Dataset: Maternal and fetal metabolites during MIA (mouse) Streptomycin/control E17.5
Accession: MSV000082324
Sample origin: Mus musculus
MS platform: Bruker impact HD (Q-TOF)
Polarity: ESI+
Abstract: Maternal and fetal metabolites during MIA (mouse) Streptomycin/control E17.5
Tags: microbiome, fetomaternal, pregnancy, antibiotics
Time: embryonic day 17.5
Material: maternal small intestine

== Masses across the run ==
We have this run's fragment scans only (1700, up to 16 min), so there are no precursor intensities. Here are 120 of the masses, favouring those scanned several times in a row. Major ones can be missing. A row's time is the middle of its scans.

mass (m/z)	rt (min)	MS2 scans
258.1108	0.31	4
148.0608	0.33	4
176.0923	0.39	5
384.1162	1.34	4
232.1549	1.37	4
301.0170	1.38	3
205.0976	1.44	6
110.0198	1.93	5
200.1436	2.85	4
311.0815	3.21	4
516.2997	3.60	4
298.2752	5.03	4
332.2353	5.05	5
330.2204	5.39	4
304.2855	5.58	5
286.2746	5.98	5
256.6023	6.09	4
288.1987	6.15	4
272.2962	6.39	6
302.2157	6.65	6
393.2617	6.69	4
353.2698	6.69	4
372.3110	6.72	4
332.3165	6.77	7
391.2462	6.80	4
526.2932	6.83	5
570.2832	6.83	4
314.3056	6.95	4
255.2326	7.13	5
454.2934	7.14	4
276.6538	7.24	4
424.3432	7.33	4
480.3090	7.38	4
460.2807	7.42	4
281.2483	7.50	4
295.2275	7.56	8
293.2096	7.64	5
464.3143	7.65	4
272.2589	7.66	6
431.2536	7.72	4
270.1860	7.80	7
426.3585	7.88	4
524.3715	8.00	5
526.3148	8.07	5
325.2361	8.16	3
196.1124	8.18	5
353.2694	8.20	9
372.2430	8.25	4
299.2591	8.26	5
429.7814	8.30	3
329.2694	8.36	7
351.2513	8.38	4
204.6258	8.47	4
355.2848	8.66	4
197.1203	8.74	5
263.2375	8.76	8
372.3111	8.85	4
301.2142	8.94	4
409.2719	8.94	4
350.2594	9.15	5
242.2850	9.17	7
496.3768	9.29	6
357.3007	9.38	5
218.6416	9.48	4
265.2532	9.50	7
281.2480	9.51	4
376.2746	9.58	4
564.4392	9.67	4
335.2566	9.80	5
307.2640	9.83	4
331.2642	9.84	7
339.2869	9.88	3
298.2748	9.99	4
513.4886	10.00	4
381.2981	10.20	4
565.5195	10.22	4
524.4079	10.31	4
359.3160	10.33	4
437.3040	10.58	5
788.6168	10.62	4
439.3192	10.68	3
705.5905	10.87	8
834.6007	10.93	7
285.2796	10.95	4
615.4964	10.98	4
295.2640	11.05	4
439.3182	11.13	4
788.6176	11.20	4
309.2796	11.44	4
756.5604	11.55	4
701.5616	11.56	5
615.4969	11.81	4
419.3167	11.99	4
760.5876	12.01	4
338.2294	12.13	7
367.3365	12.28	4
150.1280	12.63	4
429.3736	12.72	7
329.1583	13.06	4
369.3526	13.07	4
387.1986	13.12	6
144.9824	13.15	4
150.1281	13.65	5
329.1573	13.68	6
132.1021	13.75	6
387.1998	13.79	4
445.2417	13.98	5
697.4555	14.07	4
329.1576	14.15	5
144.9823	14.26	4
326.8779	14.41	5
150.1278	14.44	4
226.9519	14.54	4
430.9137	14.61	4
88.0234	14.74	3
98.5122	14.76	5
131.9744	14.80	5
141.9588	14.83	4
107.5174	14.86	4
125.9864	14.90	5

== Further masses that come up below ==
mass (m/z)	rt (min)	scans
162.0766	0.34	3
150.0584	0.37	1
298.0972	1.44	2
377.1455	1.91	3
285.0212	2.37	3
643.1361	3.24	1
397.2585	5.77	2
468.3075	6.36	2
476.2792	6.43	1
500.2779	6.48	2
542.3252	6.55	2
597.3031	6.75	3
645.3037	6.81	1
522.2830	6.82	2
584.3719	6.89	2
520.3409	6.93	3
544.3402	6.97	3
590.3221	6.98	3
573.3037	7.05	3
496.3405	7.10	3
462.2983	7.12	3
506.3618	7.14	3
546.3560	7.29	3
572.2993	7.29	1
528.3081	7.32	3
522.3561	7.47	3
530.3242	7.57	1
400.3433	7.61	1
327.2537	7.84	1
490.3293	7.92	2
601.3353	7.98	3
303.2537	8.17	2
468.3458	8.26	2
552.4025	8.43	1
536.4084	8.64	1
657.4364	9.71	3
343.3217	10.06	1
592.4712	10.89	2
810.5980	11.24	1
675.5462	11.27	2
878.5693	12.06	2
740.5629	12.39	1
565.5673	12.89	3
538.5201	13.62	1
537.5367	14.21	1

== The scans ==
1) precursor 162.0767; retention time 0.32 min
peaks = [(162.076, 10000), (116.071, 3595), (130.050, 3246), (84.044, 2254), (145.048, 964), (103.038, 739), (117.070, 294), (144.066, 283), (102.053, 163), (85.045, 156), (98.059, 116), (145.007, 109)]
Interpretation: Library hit: Glutamic acid gamma methyl ester; C6H11NO4; [M+H]+; COC(=O)CCC(N)C(=O)O.
Fragment ions:
- 162.076 C6H12NO4+ precursor
- 144.066 C6H10NO3+ (loss of H2O)
- 130.050 C5H8NO3+ (loss of CH4O)
- 116.071 C5H10NO2+ (loss of CH2O2)
- 98.059 C5H8NO+ (loss of CH2O2 + H2O)
- 84.044 C4H6NO+ (loss of C2H6O3)

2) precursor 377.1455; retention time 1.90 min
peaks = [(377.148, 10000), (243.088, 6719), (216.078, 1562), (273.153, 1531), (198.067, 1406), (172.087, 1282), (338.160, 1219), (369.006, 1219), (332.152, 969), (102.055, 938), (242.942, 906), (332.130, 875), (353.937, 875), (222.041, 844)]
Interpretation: [M+H]+ of C17H20N4O6; best candidate, uncertain: Riboflavin, Cc1cc2nc3c(=O)[nH]c(=O)nc-3n(CC(O)C(O)C(O)CO)c2cc1C. (p = 0.56).
Fragment ions:
- 377.148 C17H21N4O6+ precursor
- 243.088 C12H11N4O2+
- 222.041 C10H8NO5+
- 216.078 C13H12O3+•
- 198.067 C11H8N3O+
- 172.087 C10H10N3+
- 102.055 C4H8NO2+
Candidates for C17H20N4O6 [M+H]+, with the chance of each:
- Riboflavin, Cc1cc2nc3c(=O)[nH]c(=O)nc-3n(CC(O)C(O)C(O)CO)c2cc1C 0.56
- Cc1ccc2c(nc3c(=O)[nH]c(=O)nc-3n2CC(O)C(O)C(O)CO)c1C 0.07
- not listed 0.37

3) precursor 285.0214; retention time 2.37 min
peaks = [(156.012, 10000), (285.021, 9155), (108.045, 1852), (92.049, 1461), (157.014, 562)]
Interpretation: Putatively Sulfachloropyridazine (C10H9ClN4O2S, [M+H]+): Nc1ccc(S(=O)(=O)Nc2ccc(Cl)nn2)cc1 The isomer Sulfaclozine (Nc1ccc(S(=O)(=O)Nc2cncc(Cl)n2)cc1) fits about as well.
Fragment ions:
- 285.021 C10H10ClN4O2S+ precursor
- 156.012 C6H6NO2S+
- 108.045 C6H6NO+
- 92.049 C6H6N+

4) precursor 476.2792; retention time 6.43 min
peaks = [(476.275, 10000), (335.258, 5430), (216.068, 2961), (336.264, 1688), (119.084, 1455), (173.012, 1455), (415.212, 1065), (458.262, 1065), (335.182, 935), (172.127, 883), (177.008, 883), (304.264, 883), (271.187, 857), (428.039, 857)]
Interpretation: Level 3: LPE 18:3 | C23H42NO7P | [M+H]+.
Fragment ions:
- 476.275 C23H43NO7P+ precursor
- 415.212 C20H34NO6P+•
- 335.258 C21H35O3+
- 304.264 C20H34NO+

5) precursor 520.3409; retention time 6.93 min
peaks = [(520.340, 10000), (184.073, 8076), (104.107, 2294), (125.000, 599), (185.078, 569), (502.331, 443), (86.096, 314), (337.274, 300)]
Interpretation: Fragments are those of a lysophosphatidylcholine. Mass fits LPC 18:2, C26H50NO7P, as [M+H]+.
Fragment ions:
- 520.340 C26H51NO7P+ precursor
- 502.331 C26H49NO6P+ (loss of H2O)
- 184.073 C5H15NO4P+
- 125.000 C2H6O4P+
- 104.107 C5H14NO+

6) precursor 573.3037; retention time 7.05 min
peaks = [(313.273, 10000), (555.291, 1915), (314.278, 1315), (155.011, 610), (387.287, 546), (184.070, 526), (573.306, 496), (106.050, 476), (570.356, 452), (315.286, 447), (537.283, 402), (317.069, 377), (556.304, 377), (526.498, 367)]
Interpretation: Probably LPI 16:0, C25H49O12P, as [M+H]+. A better scan would help confirm this. (p = 0.83).
Fragment ions:
- 573.306 C25H50O12P+ precursor
- 555.291 C25H48O11P+ (loss of H2O)
- 537.283 C25H46O10P+ (loss of 2 H2O)
- 313.273 C19H37O3+
- 155.011 C3H8O5P+

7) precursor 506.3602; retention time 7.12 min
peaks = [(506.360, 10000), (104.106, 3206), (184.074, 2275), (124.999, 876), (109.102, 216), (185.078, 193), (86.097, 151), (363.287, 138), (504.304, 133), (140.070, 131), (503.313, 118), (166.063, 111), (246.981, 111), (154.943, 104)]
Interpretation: Lipid LPC O-18:2 (C26H52NO6P, [M+H]+); chains and positions are not fixed. (p = 0.90).
Fragment ions:
- 506.360 C26H53NO6P+ precursor
- 184.074 C5H15NO4P+
- 140.070 C7H10NO2+
- 124.999 C2H6O4P+
- 109.102 C8H13+
- 104.106 C5H14NO+
- 86.097 C5H12N+

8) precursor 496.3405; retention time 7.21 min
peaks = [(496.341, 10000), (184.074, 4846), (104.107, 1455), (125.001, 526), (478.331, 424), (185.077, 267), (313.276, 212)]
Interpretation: LPC 16:0, C24H50NO7P, [M+H]+; lysophosphatidylcholine by its class-specific fragments.
Fragment ions:
- 496.341 C24H51NO7P+ precursor
- 478.331 C24H49NO6P+ (loss of H2O)
- 184.074 C5H15NO4P+
- 125.001 C2H6O4P+
- 104.107 C5H14NO+

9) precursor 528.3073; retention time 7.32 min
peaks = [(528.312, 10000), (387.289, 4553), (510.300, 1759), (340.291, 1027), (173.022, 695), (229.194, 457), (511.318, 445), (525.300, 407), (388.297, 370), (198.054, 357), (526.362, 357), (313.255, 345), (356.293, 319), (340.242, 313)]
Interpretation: Level 3: LPE 22:5 | C27H46NO7P | [M+H]+.
Fragment ions:
- 528.312 C27H47NO7P+ precursor
- 510.300 C27H45NO6P+ (loss of H2O)
- 388.297 C21H43NO3P+
- 387.289 C25H39O3+
- 198.054 C5H13NO5P+

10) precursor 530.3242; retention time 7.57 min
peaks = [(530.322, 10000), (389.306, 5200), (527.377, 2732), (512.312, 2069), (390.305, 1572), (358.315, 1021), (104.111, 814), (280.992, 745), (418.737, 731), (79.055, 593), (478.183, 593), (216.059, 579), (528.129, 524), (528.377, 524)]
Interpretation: Level 3: LPE 22:4 | C27H48NO7P | [M+H]+.
Fragment ions:
- 530.322 C27H49NO7P+ precursor
- 512.312 C27H47NO6P+ (loss of H2O)
- 389.306 C25H41O3+
- 79.055 C6H7+

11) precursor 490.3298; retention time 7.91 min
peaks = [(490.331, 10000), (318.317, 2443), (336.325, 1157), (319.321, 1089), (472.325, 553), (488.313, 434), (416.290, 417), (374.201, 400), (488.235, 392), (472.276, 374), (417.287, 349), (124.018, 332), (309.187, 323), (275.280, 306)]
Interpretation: Tentatively the lipid LPE O-20:3 (C25H48NO6P, [M+H]+).

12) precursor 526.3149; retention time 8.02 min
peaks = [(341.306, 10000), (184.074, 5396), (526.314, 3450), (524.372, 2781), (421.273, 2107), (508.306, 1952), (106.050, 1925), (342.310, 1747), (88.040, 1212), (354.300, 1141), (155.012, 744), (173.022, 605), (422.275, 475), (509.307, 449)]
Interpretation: Lipid LPS 18:0 (C24H48NO9P, [M+H]+); chains and positions are not fixed. (p = 0.95).
Fragment ions:
- 526.314 C24H49NO9P+ precursor
- 508.306 C24H47NO8P+ (loss of H2O)
- 421.273 C21H42O6P+
- 354.300 C21H40NO3+
- 341.306 C21H41O3+
- 184.074 C5H15NO4P+
- 173.022 C3H10O6P+
- 106.050 C3H8NO3+
- 88.040 C3H6NO2+

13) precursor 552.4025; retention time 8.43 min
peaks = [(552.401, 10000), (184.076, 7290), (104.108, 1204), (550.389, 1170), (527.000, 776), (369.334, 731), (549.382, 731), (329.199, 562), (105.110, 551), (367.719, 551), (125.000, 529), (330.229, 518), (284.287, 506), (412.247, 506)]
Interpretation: Tentatively the lipid LPC 20:0 or its isomer PC O-20:0 (C28H58NO7P, [M+H]+). (p = 0.58).
Fragment ions:
- 552.401 C28H59NO7P+ precursor
- 412.247 C18H39NO7P+
- 184.076 C12H10NO+
- 125.000 C2H6O4P+
- 104.108 C5H14NO+

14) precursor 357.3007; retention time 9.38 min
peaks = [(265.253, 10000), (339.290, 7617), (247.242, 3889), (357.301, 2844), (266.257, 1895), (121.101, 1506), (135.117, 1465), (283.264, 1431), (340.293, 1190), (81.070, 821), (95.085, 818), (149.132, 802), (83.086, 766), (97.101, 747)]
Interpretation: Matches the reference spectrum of MG 18:1: C21H40O4, ion [M+H]+.
Fragment ions:
- 357.301 C21H41O4+ precursor
- 339.290 C21H39O3+ (loss of H2O)
- 283.264 C18H35O2+ (loss of C3H6O2)
- 265.253 C18H33O+ (loss of C3H8O3)
- 247.242 C18H31+
- 149.132 C11H17+
- 135.117 C10H15+
- 121.101 C9H13+
- 97.101 C7H13+
- 95.085 C7H11+
- 83.086 C6H11+
- 81.070 C6H9+

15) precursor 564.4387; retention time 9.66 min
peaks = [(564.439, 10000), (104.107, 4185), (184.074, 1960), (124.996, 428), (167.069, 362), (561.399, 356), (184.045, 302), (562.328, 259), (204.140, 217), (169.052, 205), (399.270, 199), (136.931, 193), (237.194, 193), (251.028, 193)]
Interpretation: Probably LPC O-22:1, C30H62NO6P, as [M+H]+. (p = 0.74).
Fragment ions:
- 564.439 C30H63NO6P+ precursor
- 184.074 C5H15NO4P+
- 104.107 C5H14NO+

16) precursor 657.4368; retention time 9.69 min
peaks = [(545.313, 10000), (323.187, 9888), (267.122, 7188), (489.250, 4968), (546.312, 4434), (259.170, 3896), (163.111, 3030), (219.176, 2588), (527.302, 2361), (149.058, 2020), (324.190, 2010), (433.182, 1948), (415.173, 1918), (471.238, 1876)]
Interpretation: [M+H]+ of C39H60O8; best candidate, uncertain: CC(C)(C)c1cc(CCC(=O)OCC(CO)(CO)COC(=O)CCc2cc(C(C)(C)C)c(O)c(C(C)(C)C)c2)cc(C(C)(C)C)c1O. A better scan would help confirm this. (p = 0.59).
Fragment ions:
- 545.313 C31H45O8+
- 527.302 C31H43O7+
- 489.250 C27H37O8+
- 471.238 C27H35O7+
- 323.187 C18H27O5+
- 267.122 C14H19O5+
- 259.170 C17H23O2+
Candidates for C39H60O8 [M+H]+, with the chance of each:
- CC(C)(C)c1cc(CCC(=O)OCC(CO)(CO)COC(=O)CCc2cc(C(C)(C)C)c(O)c(C(C)(C)C)c2)cc(C(C)(C)C)c1O 0.59
- CC(C)(C)c1cc(CCC(=O)OCC(C)(COC(=O)CCc2cc(C(C)(C)C)c(O)c(C(C)(C)C)c2)C(O)O)cc(C(C)(C)C)c1O 0.05
- not listed 0.36

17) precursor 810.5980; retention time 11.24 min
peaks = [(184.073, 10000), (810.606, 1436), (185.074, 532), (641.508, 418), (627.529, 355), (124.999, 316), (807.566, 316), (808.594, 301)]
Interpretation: Level 3: PC 38:4 | C46H84NO8P | [M+H]+.
Fragment ions:
- 810.606 C46H85NO8P+ precursor
- 184.073 C5H15NO4P+

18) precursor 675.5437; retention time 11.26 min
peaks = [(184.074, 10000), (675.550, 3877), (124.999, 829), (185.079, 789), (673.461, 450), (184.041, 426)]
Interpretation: Fragments are those of a sphingomyelin. Mass fits SM 32:1;O2, C37H75N2O6P, as [M+H]+.
Fragment ions:
- 675.550 C37H76N2O6P+ precursor
- 184.074 C5H15NO4P+

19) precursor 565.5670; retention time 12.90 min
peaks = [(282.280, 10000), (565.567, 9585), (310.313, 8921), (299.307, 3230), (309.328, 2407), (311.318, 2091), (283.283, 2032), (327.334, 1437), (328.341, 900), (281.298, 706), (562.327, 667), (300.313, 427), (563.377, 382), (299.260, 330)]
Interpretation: Likely N-[2-(hexadecanoylamino)ethyl]octadecanamide, CCCCCCCCCCCCCCCCCC(=O)NCCNC(=O)CCCCCCCCCCCCCCC or a close isomer (C36H72N2O2, [M+H]+). (p = 0.74). Class: Fatty Acyls. A better scan would help confirm this.
Fragment ions:
- 565.567 C36H73N2O2+ precursor
- 309.328 C20H41N2+
- 299.307 C18H39N2O+
- 282.280 C18H36NO+

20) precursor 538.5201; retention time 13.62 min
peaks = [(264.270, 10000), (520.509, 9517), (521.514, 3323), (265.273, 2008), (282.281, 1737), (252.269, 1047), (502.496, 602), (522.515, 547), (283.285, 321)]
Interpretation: Lipid: Cer 18:1;O2/16:0 (C34H67NO3, [M+H]+).
Fragment ions:
- 520.509 C34H66NO2+ (loss of H2O)
- 282.281 C18H36NO+
- 264.270 C18H34N+
- 252.269 C17H34N+

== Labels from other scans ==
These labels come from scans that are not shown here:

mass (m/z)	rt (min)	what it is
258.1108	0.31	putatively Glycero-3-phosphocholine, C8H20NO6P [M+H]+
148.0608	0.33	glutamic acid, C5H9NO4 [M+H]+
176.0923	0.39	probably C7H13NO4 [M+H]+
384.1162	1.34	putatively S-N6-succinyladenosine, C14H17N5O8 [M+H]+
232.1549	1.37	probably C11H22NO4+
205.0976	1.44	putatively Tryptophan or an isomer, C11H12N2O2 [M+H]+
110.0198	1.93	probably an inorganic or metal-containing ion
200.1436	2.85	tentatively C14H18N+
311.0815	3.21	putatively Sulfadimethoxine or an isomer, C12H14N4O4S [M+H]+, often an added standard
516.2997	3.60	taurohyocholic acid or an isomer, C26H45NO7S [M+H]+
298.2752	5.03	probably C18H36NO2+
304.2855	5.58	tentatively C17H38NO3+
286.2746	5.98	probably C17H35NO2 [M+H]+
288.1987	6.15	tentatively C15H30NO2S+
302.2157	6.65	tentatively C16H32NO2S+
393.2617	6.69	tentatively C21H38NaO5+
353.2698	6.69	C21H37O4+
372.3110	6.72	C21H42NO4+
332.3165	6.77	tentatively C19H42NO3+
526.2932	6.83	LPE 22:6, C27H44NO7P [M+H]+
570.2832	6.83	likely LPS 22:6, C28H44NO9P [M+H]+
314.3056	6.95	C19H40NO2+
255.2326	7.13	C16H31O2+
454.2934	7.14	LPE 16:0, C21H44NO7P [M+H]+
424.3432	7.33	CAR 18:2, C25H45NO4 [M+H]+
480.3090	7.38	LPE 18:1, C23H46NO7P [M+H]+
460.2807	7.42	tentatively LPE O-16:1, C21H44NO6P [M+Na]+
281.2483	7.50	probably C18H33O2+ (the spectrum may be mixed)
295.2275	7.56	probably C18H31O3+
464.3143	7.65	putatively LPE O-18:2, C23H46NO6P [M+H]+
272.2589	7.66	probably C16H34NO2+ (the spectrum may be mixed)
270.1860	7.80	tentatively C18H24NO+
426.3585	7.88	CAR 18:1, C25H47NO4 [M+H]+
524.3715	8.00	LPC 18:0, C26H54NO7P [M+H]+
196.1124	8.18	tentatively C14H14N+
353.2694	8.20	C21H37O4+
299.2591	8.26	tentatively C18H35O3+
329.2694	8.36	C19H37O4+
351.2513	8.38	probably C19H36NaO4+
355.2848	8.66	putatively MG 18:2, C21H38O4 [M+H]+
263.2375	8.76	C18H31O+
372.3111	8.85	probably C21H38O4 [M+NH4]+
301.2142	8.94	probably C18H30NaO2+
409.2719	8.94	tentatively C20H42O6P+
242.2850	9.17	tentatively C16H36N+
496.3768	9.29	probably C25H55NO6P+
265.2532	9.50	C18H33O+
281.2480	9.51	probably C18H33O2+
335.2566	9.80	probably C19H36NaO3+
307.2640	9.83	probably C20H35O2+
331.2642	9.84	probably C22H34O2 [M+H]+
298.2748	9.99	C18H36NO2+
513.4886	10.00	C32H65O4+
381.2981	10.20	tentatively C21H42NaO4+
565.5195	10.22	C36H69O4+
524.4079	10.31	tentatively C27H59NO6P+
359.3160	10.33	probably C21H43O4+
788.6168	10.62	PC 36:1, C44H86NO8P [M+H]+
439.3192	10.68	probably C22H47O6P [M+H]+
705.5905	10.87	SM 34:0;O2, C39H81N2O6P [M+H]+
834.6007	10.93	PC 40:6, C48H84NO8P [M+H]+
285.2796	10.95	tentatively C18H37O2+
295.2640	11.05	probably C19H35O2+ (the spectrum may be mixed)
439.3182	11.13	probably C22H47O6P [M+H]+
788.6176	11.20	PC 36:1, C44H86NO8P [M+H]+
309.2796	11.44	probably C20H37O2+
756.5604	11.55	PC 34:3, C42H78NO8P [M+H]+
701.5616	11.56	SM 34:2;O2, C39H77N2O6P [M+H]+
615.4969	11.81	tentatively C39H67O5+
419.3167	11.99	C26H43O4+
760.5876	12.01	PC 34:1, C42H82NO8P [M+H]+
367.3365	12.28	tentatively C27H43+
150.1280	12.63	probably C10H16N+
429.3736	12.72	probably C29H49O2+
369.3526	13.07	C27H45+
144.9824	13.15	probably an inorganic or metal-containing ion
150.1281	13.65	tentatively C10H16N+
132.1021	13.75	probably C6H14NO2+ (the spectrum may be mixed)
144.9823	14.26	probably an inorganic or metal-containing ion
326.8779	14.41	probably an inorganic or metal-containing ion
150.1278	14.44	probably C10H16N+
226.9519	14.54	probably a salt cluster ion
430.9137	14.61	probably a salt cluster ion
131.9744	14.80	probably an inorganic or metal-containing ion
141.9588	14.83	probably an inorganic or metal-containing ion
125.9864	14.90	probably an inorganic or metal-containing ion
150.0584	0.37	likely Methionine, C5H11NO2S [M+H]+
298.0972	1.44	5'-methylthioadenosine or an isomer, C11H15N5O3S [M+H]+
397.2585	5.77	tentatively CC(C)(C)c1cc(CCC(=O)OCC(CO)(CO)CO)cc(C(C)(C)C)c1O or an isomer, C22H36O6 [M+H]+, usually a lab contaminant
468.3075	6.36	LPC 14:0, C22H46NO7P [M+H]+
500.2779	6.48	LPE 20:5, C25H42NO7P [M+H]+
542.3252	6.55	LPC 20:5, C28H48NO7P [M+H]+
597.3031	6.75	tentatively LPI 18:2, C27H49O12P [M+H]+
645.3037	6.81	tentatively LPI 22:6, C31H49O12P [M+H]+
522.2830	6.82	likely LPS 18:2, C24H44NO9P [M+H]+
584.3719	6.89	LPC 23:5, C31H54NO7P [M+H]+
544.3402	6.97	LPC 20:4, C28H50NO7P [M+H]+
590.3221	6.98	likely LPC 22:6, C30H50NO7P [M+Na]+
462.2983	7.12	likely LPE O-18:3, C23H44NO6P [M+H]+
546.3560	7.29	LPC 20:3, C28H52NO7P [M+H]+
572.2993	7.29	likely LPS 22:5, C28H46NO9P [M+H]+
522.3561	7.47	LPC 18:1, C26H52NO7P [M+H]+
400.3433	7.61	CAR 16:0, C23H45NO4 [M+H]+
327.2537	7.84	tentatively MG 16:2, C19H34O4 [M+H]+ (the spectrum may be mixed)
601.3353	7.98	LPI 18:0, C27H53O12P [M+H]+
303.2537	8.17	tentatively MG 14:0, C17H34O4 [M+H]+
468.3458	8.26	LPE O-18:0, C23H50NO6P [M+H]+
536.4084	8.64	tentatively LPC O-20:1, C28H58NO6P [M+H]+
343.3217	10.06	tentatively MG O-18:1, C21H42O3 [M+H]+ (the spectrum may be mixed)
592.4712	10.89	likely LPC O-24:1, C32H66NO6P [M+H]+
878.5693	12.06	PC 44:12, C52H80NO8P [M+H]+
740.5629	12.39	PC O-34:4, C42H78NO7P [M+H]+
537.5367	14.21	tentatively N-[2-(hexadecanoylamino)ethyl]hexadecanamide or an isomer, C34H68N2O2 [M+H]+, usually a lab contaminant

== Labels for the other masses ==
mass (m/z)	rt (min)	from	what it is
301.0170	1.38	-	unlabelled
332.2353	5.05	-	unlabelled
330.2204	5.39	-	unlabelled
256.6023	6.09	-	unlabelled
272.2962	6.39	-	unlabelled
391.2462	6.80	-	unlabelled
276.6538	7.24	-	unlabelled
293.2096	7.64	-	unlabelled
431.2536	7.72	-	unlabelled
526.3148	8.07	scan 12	LPS 18:0, C24H48NO9P [M+H]+
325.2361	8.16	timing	probably [M+Na]+ of the molecule that gives 303.2537 (tentatively MG 14:0)
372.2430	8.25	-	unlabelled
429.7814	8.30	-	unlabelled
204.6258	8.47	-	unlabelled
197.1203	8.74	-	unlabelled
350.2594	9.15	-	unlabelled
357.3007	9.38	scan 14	putatively MG 18:1, C21H40O4 [M+H]+
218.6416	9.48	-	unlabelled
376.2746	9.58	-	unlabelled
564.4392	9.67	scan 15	likely LPC O-22:1, C30H62NO6P [M+H]+
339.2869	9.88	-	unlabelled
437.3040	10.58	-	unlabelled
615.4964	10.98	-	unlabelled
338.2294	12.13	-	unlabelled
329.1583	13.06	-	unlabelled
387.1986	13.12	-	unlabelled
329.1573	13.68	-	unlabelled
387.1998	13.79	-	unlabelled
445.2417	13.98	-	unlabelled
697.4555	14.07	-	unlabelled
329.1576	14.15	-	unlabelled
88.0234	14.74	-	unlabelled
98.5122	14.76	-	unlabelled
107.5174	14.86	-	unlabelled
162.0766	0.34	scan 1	putatively Glutamic acid gamma methyl ester, C6H11NO4 [M+H]+
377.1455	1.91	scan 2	tentatively Riboflavin, C17H20N4O6 [M+H]+
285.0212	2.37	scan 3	putatively Sulfachloropyridazine or an isomer, C10H9ClN4O2S [M+H]+, often an added standard
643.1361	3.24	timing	probably [2M+Na]+ of the molecule that gives 311.0815 (putatively Sulfadimethoxine or an isomer), often an added standard
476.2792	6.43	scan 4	LPE 18:3, C23H42NO7P [M+H]+
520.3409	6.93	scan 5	LPC 18:2, C26H50NO7P [M+H]+
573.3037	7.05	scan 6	likely LPI 16:0, C25H49O12P [M+H]+
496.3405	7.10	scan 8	LPC 16:0, C24H50NO7P [M+H]+
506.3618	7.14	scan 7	LPC O-18:2, C26H52NO6P [M+H]+
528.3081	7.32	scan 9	LPE 22:5, C27H46NO7P [M+H]+
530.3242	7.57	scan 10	LPE 22:4, C27H48NO7P [M+H]+
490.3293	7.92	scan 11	tentatively LPE O-20:3, C25H48NO6P [M+H]+
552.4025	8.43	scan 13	tentatively LPC 20:0 or its isomer PC O-20:0, C28H58NO7P [M+H]+, often an added standard
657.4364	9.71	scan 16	tentatively CC(C)(C)c1cc(CCC(=O)OCC(CO)(CO)COC(=O)CCc2cc(C(C)(C)C)c(O)c(C(C)(C)C)c2)cc(C(C)(C)C)c1O, C39H60O8 [M+H]+, usually a lab contaminant
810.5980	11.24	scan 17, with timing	PC 38:4, C46H84NO8P [M+H]+, though it may just be [M+Na]+ of the molecule that gives 788.6176 (PC 36:1)
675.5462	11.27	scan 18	SM 32:1;O2, C37H75N2O6P [M+H]+
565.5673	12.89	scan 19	likely N-[2-(hexadecanoylamino)ethyl]octadecanamide or an isomer, C36H72N2O2 [M+H]+, usually a lab contaminant
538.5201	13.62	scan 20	Cer 18:1;O2/16:0, C34H67NO3 [M+H]+

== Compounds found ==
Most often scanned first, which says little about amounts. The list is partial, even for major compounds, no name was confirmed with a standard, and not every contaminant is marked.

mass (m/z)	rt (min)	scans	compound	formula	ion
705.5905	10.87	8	SM 34:0;O2	C39H81N2O6P	[M+H]+
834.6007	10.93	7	PC 40:6	C48H84NO8P	[M+H]+
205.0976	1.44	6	putatively Tryptophan or an isomer	C11H12N2O2	[M+H]+
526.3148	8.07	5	LPS 18:0	C24H48NO9P	[M+H]+
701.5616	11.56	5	SM 34:2;O2	C39H77N2O6P	[M+H]+
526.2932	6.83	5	LPE 22:6	C27H44NO7P	[M+H]+
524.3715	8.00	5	LPC 18:0	C26H54NO7P	[M+H]+
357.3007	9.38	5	putatively MG 18:1	C21H40O4	[M+H]+
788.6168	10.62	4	PC 36:1	C44H86NO8P	[M+H]+
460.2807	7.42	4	tentatively LPE O-16:1	C21H44NO6P	[M+Na]+
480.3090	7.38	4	LPE 18:1	C23H46NO7P	[M+H]+
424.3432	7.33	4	CAR 18:2	C25H45NO4	[M+H]+
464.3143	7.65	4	putatively LPE O-18:2	C23H46NO6P	[M+H]+
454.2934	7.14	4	LPE 16:0	C21H44NO7P	[M+H]+
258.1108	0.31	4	putatively Glycero-3-phosphocholine	C8H20NO6P	[M+H]+
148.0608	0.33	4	glutamic acid	C5H9NO4	[M+H]+
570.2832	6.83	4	likely LPS 22:6	C28H44NO9P	[M+H]+
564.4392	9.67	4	likely LPC O-22:1	C30H62NO6P	[M+H]+
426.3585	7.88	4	CAR 18:1	C25H47NO4	[M+H]+
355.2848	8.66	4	putatively MG 18:2	C21H38O4	[M+H]+
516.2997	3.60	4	taurohyocholic acid or an isomer	C26H45NO7S	[M+H]+
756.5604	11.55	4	PC 34:3	C42H78NO8P	[M+H]+
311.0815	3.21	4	putatively Sulfadimethoxine or an isomer, often an added standard	C12H14N4O4S	[M+H]+
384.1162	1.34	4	putatively S-N6-succinyladenosine	C14H17N5O8	[M+H]+
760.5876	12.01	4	PC 34:1	C42H82NO8P	[M+H]+
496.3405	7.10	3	LPC 16:0	C24H50NO7P	[M+H]+
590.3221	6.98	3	likely LPC 22:6	C30H50NO7P	[M+Na]+
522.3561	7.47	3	LPC 18:1	C26H52NO7P	[M+H]+
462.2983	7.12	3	likely LPE O-18:3	C23H44NO6P	[M+H]+
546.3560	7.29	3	LPC 20:3	C28H52NO7P	[M+H]+
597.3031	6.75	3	tentatively LPI 18:2	C27H49O12P	[M+H]+
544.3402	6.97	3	LPC 20:4	C28H50NO7P	[M+H]+
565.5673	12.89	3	likely N-[2-(hexadecanoylamino)ethyl]octadecanamide or an isomer, usually a lab contaminant	C36H72N2O2	[M+H]+
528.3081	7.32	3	LPE 22:5	C27H46NO7P	[M+H]+
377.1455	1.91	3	tentatively Riboflavin	C17H20N4O6	[M+H]+
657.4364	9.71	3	tentatively CC(C)(C)c1cc(CCC(=O)OCC(CO)(CO)COC(=O)CCc2cc(C(C)(C)C)c(O)c(C(C)(C)C)c2)cc(C(C)(C)C)c1O, usually a lab contaminant	C39H60O8	[M+H]+
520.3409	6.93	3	LPC 18:2	C26H50NO7P	[M+H]+
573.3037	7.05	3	likely LPI 16:0	C25H49O12P	[M+H]+
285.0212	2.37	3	putatively Sulfachloropyridazine or an isomer, often an added standard	C10H9ClN4O2S	[M+H]+
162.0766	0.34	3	putatively Glutamic acid gamma methyl ester	C6H11NO4	[M+H]+
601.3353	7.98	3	LPI 18:0	C27H53O12P	[M+H]+
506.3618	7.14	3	LPC O-18:2	C26H52NO6P	[M+H]+
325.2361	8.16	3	tentatively MG 14:0	C17H34O4	probably [M+Na]+
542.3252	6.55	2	LPC 20:5	C28H48NO7P	[M+H]+
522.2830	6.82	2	likely LPS 18:2	C24H44NO9P	[M+H]+
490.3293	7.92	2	tentatively LPE O-20:3	C25H48NO6P	[M+H]+
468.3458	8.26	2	LPE O-18:0	C23H50NO6P	[M+H]+
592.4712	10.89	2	likely LPC O-24:1	C32H66NO6P	[M+H]+
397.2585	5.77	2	tentatively CC(C)(C)c1cc(CCC(=O)OCC(CO)(CO)CO)cc(C(C)(C)C)c1O or an isomer, usually a lab contaminant	C22H36O6	[M+H]+
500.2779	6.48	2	LPE 20:5	C25H42NO7P	[M+H]+
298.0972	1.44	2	5'-methylthioadenosine or an isomer	C11H15N5O3S	[M+H]+
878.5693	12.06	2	PC 44:12	C52H80NO8P	[M+H]+
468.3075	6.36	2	LPC 14:0	C22H46NO7P	[M+H]+
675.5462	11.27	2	SM 32:1;O2	C37H75N2O6P	[M+H]+
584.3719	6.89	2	LPC 23:5	C31H54NO7P	[M+H]+
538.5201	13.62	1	Cer 18:1;O2/16:0	C34H67NO3	[M+H]+
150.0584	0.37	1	likely Methionine	C5H11NO2S	[M+H]+
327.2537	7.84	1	tentatively MG 16:2 (the spectrum may be mixed)	C19H34O4	[M+H]+
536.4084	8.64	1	tentatively LPC O-20:1	C28H58NO6P	[M+H]+
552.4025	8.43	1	tentatively LPC 20:0 or its isomer PC O-20:0, often an added standard	C28H58NO7P	[M+H]+
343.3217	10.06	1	tentatively MG O-18:1 (the spectrum may be mixed)	C21H42O3	[M+H]+
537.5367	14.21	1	tentatively N-[2-(hexadecanoylamino)ethyl]hexadecanamide or an isomer, usually a lab contaminant	C34H68N2O2	[M+H]+
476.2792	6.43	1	LPE 18:3	C23H42NO7P	[M+H]+
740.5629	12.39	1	PC O-34:4	C42H78NO7P	[M+H]+
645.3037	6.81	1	tentatively LPI 22:6	C31H49O12P	[M+H]+
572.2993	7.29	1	likely LPS 22:5	C28H46NO9P	[M+H]+
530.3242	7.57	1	LPE 22:4	C27H48NO7P	[M+H]+
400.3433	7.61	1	CAR 16:0	C23H45NO4	[M+H]+